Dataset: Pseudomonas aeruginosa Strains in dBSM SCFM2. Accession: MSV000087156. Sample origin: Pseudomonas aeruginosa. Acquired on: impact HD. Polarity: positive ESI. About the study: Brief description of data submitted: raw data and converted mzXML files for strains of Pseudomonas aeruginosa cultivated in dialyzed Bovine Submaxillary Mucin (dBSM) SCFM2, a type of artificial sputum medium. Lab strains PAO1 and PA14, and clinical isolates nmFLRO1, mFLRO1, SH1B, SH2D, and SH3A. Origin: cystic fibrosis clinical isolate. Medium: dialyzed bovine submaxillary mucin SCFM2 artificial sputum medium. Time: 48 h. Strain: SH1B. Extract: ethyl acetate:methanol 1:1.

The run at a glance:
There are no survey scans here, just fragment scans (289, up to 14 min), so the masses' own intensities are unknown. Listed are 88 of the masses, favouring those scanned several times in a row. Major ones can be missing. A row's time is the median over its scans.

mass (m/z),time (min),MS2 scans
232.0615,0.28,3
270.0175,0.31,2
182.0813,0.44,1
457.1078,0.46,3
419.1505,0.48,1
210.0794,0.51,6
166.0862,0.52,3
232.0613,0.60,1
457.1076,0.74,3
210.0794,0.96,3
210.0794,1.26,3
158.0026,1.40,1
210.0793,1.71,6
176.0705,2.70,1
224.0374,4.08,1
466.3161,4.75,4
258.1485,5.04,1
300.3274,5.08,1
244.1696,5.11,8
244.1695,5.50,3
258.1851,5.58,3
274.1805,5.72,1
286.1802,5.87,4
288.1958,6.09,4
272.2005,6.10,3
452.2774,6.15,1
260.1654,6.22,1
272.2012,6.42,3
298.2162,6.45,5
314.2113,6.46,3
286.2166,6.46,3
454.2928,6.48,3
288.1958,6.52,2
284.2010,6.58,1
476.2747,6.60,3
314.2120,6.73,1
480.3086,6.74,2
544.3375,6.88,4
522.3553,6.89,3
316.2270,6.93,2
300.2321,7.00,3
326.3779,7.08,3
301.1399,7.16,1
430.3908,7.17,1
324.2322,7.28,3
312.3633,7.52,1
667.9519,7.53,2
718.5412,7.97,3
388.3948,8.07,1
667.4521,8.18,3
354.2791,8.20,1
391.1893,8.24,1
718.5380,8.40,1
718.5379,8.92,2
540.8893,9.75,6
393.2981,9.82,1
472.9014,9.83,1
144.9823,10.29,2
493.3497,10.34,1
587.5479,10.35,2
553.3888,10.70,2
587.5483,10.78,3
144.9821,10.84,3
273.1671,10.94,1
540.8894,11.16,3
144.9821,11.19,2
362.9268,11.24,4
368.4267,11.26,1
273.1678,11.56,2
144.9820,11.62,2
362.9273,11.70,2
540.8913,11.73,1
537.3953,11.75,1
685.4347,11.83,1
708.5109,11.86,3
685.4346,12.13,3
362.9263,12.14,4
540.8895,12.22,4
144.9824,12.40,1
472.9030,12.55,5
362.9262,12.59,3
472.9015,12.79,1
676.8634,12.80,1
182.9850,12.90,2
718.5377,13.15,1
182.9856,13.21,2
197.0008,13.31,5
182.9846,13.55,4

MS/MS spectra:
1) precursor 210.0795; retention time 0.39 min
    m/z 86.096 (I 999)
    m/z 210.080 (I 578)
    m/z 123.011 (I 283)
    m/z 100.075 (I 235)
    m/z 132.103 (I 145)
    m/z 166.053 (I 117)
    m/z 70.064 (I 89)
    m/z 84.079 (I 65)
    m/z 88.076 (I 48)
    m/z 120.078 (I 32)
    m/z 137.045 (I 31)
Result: 3[N-Morpholino]propane sulfonic acid, O=S(=O)(O)CCCN1CCOCC1 or a close isomer (C7H15NO4S, [M+H]+). Class: Oxazinanes.
Fragment ions:
  70.064 C4H8N+ (C3H8O4S lost)
  86.096 C5H12N+ (C2H4O4S lost)
  88.076 C4H10NO+ (C3H6O3S lost)
  100.075 C5H10NO+ (C2H6O3S lost)
  123.011 C3H7O3S+ (C4H9NO lost)
  132.103 C6H14NO2+ (CH2O2S lost)
  166.053 C5H12NO3S+ (C2H4O lost)
  210.080 C7H16NO4S+ precursor
Structure candidates for C7H15NO4S [M+H]+, most likely first:
  3[N-Morpholino]propane sulfonic acid, O=S(=O)(O)CCCN1CCOCC1, p=0.46
  not listed, p=0.54

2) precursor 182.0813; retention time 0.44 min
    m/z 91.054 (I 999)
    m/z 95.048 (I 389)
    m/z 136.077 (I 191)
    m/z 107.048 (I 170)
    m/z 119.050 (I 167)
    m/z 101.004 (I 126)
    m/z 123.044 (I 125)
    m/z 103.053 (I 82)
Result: Level 2: Tyrosine | C9H11NO3 | [M+H]+ | NC(Cc1ccc(O)cc1)C(=O)O. (Organic acids and derivatives / Carboxylic acids and derivatives).
Fragment ions:
  91.054 C7H7+ benzyl/tropylium
  95.048 C6H7O+ (piece *c1ccc(O)cc1)
  119.050 C8H7O+ (CH5NO2 lost)
  123.044 C7H7O2+ (C2H5NO lost)

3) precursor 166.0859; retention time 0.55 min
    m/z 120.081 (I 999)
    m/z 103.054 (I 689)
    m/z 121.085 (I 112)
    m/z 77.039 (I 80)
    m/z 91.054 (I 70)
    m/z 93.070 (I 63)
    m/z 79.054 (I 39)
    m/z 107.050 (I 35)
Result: [M+H]+, C9H11NO2, NC(Cc1ccccc1)C(=O)O, Phenylalanine [level 2]. (Organic acids and derivatives > Carboxylic acids and derivatives).
Fragment ions:
  79.054 C6H7+ (piece *c1ccccc1)
  91.054 C7H7+ benzyl/tropylium
  93.070 C7H9+ (piece *Cc1ccccc1)
  103.054 C8H7+ (CH5NO2 lost)
  120.081 C8H10N+ phenylalanine immonium

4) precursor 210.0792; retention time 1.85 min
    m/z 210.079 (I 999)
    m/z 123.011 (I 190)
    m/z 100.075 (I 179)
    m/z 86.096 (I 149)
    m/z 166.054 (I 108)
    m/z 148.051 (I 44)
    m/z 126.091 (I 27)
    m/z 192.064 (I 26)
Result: 3[N-Morpholino]propane sulfonic acid, O=S(=O)(O)CCCN1CCOCC1 or a close isomer (C7H15NO4S, [M+H]+). Class: Oxazinanes.
Fragment ions:
  86.096 C5H12N+ (C2H4O4S lost)
  100.075 C5H10NO+ (C2H6O3S lost)
  123.011 C3H7O3S+ (C4H9NO lost)
  126.091 C7H12NO+
  166.054 C5H12NO3S+ (C2H4O lost)
  210.079 C7H16NO4S+ precursor
Structure candidates for C7H15NO4S [M+H]+, most likely first:
  3[N-Morpholino]propane sulfonic acid, O=S(=O)(O)CCCN1CCOCC1, p=0.46
  not listed, p=0.54

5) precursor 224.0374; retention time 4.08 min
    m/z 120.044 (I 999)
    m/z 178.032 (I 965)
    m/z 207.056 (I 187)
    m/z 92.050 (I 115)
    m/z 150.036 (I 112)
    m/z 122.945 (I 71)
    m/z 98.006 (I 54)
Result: Likely Dihydroaeruginoic acid, O=C(O)C1CSC(c2ccccc2O)=N1 (C10H9NO3S, [M+H]+). Class: Carboxylic acids and derivatives.
Fragment ions:
  92.050 C6H6N+ (C4H4O3S lost)
  98.006 C4H4NS+ (C6H6O3 lost)
  120.044 C7H6NO+ (C3H4O2S lost)
  150.036 C8H8NS+ (C2H2O3 lost)
  178.032 C9H8NOS+ (CH2O2 lost)
Structure candidates for C10H9NO3S [M+H]+, most likely first:
  Dihydroaeruginoic acid, O=C(O)C1CSC(c2ccccc2O)=N1, p=0.89
  not listed, p=0.11

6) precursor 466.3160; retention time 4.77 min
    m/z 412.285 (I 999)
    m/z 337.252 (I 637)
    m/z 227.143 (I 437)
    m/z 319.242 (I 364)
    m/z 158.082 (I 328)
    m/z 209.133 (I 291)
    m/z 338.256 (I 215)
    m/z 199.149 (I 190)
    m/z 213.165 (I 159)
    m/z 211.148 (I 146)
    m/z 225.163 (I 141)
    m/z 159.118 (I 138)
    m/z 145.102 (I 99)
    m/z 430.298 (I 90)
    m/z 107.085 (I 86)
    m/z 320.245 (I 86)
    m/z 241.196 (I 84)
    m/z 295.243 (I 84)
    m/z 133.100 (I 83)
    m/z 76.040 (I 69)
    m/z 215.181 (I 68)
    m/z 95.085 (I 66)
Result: [M+H]+ of glycocholic acid (C26H43NO6); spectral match. CC(CCC(=O)NCC(=O)O)C1CCC2C3C(O)CC4CC(O)CCC4(C)C3CC(O)C12C. Compound class: Steroids and steroid derivatives.
Fragment ions:
  76.040 C2H6NO2+
  95.085 C7H11+
  107.085 C8H11+
  133.100 C10H13+
  145.102 C11H13+
  158.082 C7H12NO3+ (piece *C(C)CCC(=O)NCC(=O)O)
  199.149 C15H19+
  209.133 C16H17+
  211.148 C16H19+
  225.163 C17H21+
  227.143 C16H19O+
  319.242 C24H31+
  337.252 C24H33O+
  412.285 C26H38NO3+ (3 H2O lost)

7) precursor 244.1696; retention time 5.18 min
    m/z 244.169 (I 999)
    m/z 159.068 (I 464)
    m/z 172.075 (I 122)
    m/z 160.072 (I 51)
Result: Level 2: HHQ | C16H21NO | [M+H]+ | CCCCCCCc1cc(=O)c2ccccc2[nH]1. (Organoheterocyclic compounds > Quinolines and derivatives).
Fragment ions:
  159.068 C10H9NO+•
  172.075 C11H10NO+ (piece *CCc1cc(=O)c2ccccc2[nH]1)
  244.169 C16H22NO+ precursor

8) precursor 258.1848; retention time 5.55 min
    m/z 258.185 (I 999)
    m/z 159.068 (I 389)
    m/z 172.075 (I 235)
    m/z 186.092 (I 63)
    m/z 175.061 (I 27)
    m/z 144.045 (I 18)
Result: Tentatively 2-n-octyl-4-hydroxyquinoline, CCCCCCCCc1cc(=O)c2ccccc2[nH]1 (C17H23NO, [M+H]+). Class: Quinolines and derivatives.
Fragment ions:
  159.068 C10H9NO+•
  172.075 C11H10NO+ (C6H14 lost)
  258.185 C17H24NO+ precursor
Structure candidates for C17H23NO [M+H]+, most likely first:
  2-n-octyl-4-hydroxyquinoline, CCCCCCCCc1cc(=O)c2ccccc2[nH]1, p=0.62
  2-(6-methylheptyl)-1H-quinolin-4-one, CC(C)CCCCCc1cc(=O)c2ccccc2[nH]1, p=0.05
  2-(4-methylheptyl)-1H-quinolin-4-one, CCCC(C)CCCc1cc(=O)c2ccccc2[nH]1, p=0.04
  not listed, p=0.29

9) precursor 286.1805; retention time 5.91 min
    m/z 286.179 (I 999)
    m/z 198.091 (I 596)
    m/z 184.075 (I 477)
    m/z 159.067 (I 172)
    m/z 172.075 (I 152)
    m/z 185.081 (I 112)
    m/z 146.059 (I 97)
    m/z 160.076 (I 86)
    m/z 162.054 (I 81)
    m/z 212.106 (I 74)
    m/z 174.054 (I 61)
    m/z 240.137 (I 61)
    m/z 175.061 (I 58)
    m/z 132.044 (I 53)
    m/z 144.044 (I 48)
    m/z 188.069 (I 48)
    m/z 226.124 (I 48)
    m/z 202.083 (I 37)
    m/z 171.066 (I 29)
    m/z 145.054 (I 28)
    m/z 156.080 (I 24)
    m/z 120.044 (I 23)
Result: [M+H]+ of C18H23NO2; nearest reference CCCCCC=CCc1c(C)c(O)c2ccccc2[n+]1[O-], or a close isomer.
Fragment ions:
  120.044 C7H6NO+ (C11H18O lost)
  132.044 C8H6NO+ (C10H18O lost)
  144.044 C9H6NO+ (C9H18O lost)
  146.059 C9H8NO+ (C9H16O lost)
  156.080 C11H10N+ (C7H14O2 lost)
  159.067 C10H9NO+•
  160.076 C10H10NO+ (C8H14O lost)
  162.054 C9H8NO2+ (C9H16 lost)
  172.075 C11H10NO+ (C7H14O lost)
  174.054 C10H8NO2+ (C8H16 lost)
  184.075 C12H10NO+ (C6H14O lost)
  198.091 C13H12NO+ (C5H12O lost)
  212.106 C14H14NO+ (C4H10O lost)
  240.137 C16H18NO+ (C2H6O lost)
  286.179 C18H24NO2+ precursor

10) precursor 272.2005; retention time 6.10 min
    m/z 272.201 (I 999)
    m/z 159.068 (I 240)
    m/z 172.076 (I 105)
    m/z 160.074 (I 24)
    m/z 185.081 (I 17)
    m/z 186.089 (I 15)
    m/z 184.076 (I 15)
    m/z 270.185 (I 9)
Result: Tentatively 2-Nonylquinolin-4(1h)-One, CCCCCCCCCc1cc(=O)c2ccccc2[nH]1 (C18H25NO, [M+H]+). Class: Quinolines and derivatives.
Fragment ions:
  159.068 C10H9NO+•
  172.076 C11H10NO+ (C7H16 lost)
  272.201 C18H26NO+ precursor
Structure candidates for C18H25NO [M+H]+, most likely first:
  2-Nonylquinolin-4(1h)-One, CCCCCCCCCc1cc(=O)c2ccccc2[nH]1, p=0.65
  3-methyl-2-octyl-1H-quinolin-4-one, CCCCCCCCc1[nH]c2ccccc2c(=O)c1C, p=0.04
  not listed, p=0.31

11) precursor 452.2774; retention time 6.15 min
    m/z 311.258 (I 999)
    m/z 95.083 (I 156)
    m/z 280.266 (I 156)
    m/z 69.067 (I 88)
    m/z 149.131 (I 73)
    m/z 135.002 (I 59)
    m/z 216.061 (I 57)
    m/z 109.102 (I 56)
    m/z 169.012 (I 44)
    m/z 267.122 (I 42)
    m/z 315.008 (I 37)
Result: Level 3: LPE 16:1 | C21H42NO7P | [M+H]+.
Fragment ions:
  109.102 C8H13+
  311.258 C19H35O3+ (C2H8NO4P lost)

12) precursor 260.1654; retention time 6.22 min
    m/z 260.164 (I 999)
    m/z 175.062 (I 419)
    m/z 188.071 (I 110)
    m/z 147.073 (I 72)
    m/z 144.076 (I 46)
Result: [M+H]+ of C16H21NO2; a weak lead is 2-heptyl-3-hydroxy-4(1H)-Quinolone, CCCCCCCc1nc2ccccc2c(O)c1O or something close to it. Class: Quinolines and derivatives.
Fragment ions:
  175.062 C10H9NO2+•
  188.071 C11H10NO2+ (C5H12 lost)
  260.164 C16H22NO2+ precursor
Structure candidates for C16H21NO2 [M+H]+, most likely first:
  2-heptyl-3-hydroxy-4(1H)-Quinolone, CCCCCCCc1nc2ccccc2c(O)c1O, p=0.32
  2-heptan-2-yl-3-hydroxy-1H-quinolin-4-one, CCCCCC(C)c1[nH]c2ccccc2c(=O)c1O, p=0.05
  not listed, p=0.63

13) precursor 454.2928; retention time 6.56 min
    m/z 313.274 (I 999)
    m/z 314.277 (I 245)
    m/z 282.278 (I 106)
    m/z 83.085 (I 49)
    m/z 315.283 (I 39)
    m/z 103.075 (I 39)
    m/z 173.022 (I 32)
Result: Lipid: LPE 16:0 (C21H44NO7P, [M+H]+).
Fragment ions:
  83.085 C6H11+
  282.278 C18H36NO+ (C3H9O6P lost)
  313.274 C19H37O3+ (C2H8NO4P lost)

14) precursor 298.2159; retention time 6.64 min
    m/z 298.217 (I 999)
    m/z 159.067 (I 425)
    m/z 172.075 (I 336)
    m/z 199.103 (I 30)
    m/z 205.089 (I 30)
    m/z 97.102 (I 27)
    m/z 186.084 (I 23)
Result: Likely formula C20H27NO ([M+H]+, ion C20H28NO+). Class: Quinolines and derivatives.
Fragment ions:
  97.102 C7H13+
  159.067 C10H9NO+•
  172.075 C11H10NO+ (C9H18 lost)
  298.217 C20H28NO+ precursor
Structure candidates for C20H27NO [M+H]+, most likely first:
  2-[(Z)-undec-4-enyl]-1H-quinolin-4-one, CCCCCCC=CCCCc1cc(=O)c2ccccc2[nH]1, p=0.19
  not listed, p=0.81

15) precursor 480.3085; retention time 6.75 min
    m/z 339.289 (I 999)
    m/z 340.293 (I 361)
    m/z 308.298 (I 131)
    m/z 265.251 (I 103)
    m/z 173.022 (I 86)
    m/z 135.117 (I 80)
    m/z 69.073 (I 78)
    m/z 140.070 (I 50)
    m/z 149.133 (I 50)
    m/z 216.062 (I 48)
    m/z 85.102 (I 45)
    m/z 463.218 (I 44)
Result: Level 3: LPE 18:1 | C23H46NO7P | [M+H]+.
Fragment ions:
  85.102 C6H13+
  135.117 C10H15+
  140.070 C7H10NO2+
  216.062 C5H15NO6P+
  265.251 C18H33O+
  339.289 C21H39O3+ (C2H8NO4P lost)

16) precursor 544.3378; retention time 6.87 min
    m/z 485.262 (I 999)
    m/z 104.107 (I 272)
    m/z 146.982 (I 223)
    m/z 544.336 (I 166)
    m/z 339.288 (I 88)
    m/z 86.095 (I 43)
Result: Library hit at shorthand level: LPC 18:1 | C26H52NO7P | [M+Na]+. Compound class: lysophosphatidylcholine.
Fragment ions:
  86.095 C5H12N+
  104.107 C5H14NO+
  146.982 C2H5NaO4P+
  339.288 C19H40NaO3+
  485.262 C23H43NaO7P+ (C3H9N lost)
  544.336 C26H52NNaO7P+ precursor

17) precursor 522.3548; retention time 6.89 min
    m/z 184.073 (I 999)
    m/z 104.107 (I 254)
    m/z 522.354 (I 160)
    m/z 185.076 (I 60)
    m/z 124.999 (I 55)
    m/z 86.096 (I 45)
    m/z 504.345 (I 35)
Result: Elutes with scan 16, and the two masses fit one molecule, C26H52NO7P, as [M+Na]+ there and [M+H]+ here. [M+H]+ of LPC 18:1, C26H52NO7P (rule-based lipid annotation).
Fragment ions:
  86.096 C5H12N+
  104.107 C5H14NO+
  124.999 C2H6O4P+
  184.073 C5H15NO4P+
  522.354 C26H53NO7P+ precursor

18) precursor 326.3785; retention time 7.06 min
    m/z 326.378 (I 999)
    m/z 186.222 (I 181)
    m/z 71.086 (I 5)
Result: Likely Didecyl-dimethylammonium, CCCCCCCCCC[N+](C)(C)CCCCCCCCCC or a close isomer (C22H48N, [M]+). Class: Organonitrogen compounds.
Fragment ions:
  186.222 C12H28N+ (C10H20 lost)
  326.378 C22H48N+ precursor

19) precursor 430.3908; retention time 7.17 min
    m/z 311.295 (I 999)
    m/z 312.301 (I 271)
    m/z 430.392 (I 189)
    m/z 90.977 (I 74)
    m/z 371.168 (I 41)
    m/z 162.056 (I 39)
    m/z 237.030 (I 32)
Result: [M]+ of C25H52NO4; a weak lead is bis(2-hydroxyethyl)-methyl-(2-octadecanoyloxyethyl)azanium, CCCCCCCCCCCCCCCCCC(=O)OCC[N+](C)(CCO)CCO or something close to it.
Fragment ions:
  311.295 C20H39O2+ (C5H13NO2 lost)
  430.392 C25H52NO4+ precursor

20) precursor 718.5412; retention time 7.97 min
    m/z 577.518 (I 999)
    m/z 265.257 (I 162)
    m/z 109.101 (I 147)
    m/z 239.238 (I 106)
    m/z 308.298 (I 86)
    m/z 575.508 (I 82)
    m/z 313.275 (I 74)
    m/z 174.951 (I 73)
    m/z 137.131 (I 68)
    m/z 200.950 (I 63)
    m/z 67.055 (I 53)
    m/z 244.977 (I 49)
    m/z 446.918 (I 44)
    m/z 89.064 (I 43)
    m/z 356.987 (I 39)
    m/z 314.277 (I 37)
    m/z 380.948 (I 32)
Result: Level 3: PE 34:1 | C39H76NO8P | [M+H]+.
Fragment ions:
  67.055 C5H7+
  109.101 C8H13+
  577.518 C37H69O4+ (C2H8NO4P lost)

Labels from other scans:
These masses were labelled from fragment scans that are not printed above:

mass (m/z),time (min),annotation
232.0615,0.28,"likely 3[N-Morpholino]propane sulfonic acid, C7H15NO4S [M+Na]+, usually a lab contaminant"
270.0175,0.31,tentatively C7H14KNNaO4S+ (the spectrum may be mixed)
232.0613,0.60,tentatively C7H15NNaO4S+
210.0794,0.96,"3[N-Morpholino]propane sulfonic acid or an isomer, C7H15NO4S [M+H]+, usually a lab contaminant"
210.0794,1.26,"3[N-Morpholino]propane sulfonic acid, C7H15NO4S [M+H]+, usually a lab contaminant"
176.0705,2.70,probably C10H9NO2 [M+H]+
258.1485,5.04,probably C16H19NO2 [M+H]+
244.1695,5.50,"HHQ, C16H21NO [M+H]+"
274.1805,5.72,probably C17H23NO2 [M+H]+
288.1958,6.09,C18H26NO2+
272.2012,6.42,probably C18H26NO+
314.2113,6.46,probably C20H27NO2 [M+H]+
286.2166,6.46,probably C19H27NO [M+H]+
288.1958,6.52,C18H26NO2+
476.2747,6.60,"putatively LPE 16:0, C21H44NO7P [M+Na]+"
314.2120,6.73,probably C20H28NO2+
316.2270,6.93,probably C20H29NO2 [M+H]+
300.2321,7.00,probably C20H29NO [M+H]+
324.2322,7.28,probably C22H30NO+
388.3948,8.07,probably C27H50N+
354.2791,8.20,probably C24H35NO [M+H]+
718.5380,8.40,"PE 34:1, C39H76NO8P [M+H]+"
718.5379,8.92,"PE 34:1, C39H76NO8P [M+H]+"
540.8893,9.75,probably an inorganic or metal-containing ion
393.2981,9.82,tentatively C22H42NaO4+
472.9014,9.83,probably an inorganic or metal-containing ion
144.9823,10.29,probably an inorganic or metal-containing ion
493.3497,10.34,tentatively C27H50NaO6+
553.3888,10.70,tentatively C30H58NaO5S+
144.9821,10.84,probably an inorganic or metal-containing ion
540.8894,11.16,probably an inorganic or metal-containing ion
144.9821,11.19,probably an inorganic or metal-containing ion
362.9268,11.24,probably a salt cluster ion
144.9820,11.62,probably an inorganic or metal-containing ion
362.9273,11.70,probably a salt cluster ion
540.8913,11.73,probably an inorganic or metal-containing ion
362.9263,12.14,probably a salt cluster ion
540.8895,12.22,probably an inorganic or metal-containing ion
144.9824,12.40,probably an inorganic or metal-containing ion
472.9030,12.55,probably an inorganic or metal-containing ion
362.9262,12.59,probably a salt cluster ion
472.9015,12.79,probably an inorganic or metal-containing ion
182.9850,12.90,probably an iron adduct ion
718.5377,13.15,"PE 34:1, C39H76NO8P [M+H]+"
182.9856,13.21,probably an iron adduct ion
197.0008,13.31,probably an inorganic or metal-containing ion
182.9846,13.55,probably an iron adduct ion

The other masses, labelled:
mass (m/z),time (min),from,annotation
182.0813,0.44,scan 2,"putatively Tyrosine, C9H11NO3 [M+H]+"
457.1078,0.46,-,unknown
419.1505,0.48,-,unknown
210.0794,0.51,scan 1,"3[N-Morpholino]propane sulfonic acid or an isomer, C7H15NO4S [M+H]+, usually a lab contaminant"
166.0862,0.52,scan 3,"putatively Phenylalanine, C9H11NO2 [M+H]+"
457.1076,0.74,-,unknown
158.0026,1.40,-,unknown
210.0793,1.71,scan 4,"3[N-Morpholino]propane sulfonic acid or an isomer, C7H15NO4S [M+H]+, usually a lab contaminant"
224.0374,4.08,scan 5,"likely Dihydroaeruginoic acid, C10H9NO3S [M+H]+"
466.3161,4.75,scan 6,"putatively glycocholic acid, C26H43NO6 [M+H]+"
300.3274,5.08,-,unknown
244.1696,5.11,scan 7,"putatively HHQ, C16H21NO [M+H]+"
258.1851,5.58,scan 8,"tentatively 2-n-octyl-4-hydroxyquinoline, C17H23NO [M+H]+"
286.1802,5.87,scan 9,"tentatively CCCCCC=CCc1c(C)c(O)c2ccccc2[n+]1[O-] or an isomer, C18H23NO2 [M+H]+"
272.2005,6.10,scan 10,"tentatively 2-Nonylquinolin-4(1h)-One, C18H25NO [M+H]+"
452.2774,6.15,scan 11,"LPE 16:1, C21H42NO7P [M+H]+"
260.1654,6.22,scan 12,"tentatively 2-heptyl-3-hydroxy-4(1H)-Quinolone or an isomer, C16H21NO2 [M+H]+"
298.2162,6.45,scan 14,probably C20H27NO [M+H]+
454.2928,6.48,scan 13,"LPE 16:0, C21H44NO7P [M+H]+"
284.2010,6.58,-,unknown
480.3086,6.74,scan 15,"LPE 18:1, C23H46NO7P [M+H]+"
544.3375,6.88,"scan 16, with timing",probably [M+Na]+ of the molecule that gives 522.3553 (LPC 18:1)
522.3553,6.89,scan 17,"LPC 18:1, C26H52NO7P [M+H]+"
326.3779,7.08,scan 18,"likely Didecyl-dimethylammonium or an isomer, C22H48N [M]+, usually a lab contaminant"
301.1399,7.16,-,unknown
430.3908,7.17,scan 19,"tentatively bis(2-hydroxyethyl)-methyl-(2-octadecanoyloxyethyl)azanium or an isomer, C25H52NO4 [M]+, usually a lab contaminant"
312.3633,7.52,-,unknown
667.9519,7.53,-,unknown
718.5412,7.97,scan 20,"PE 34:1, C39H76NO8P [M+H]+"
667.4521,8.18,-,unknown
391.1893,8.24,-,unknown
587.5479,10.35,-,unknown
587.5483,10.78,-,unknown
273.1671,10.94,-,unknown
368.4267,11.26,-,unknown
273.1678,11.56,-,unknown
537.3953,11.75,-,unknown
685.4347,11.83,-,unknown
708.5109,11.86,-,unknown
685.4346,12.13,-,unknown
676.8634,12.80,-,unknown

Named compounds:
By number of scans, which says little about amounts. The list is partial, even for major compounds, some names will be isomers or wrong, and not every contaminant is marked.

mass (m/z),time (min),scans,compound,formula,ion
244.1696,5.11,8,putatively HHQ,C16H21NO,[M+H]+
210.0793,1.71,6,"3[N-Morpholino]propane sulfonic acid or an isomer, usually a lab contaminant",C7H15NO4S,[M+H]+
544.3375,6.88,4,LPC 18:1,C26H52NO7P,probably [M+Na]+
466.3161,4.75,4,putatively glycocholic acid,C26H43NO6,[M+H]+
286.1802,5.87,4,tentatively CCCCCC=CCc1c(C)c(O)c2ccccc2[n+]1[O-] or an isomer,C18H23NO2,[M+H]+
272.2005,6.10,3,tentatively 2-Nonylquinolin-4(1h)-One,C18H25NO,[M+H]+
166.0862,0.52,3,putatively Phenylalanine,C9H11NO2,[M+H]+
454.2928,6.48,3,LPE 16:0,C21H44NO7P,[M+H]+
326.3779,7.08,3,"likely Didecyl-dimethylammonium or an isomer, usually a lab contaminant",C22H48N,[M]+
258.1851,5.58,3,tentatively 2-n-octyl-4-hydroxyquinoline,C17H23NO,[M+H]+
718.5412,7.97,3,PE 34:1,C39H76NO8P,[M+H]+
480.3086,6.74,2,LPE 18:1,C23H46NO7P,[M+H]+
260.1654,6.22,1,tentatively 2-heptyl-3-hydroxy-4(1H)-Quinolone or an isomer,C16H21NO2,[M+H]+
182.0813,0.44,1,putatively Tyrosine,C9H11NO3,[M+H]+
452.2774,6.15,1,LPE 16:1,C21H42NO7P,[M+H]+
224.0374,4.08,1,likely Dihydroaeruginoic acid,C10H9NO3S,[M+H]+
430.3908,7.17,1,"tentatively bis(2-hydroxyethyl)-methyl-(2-octadecanoyloxyethyl)azanium or an isomer, usually a lab contaminant",C25H52NO4,[M]+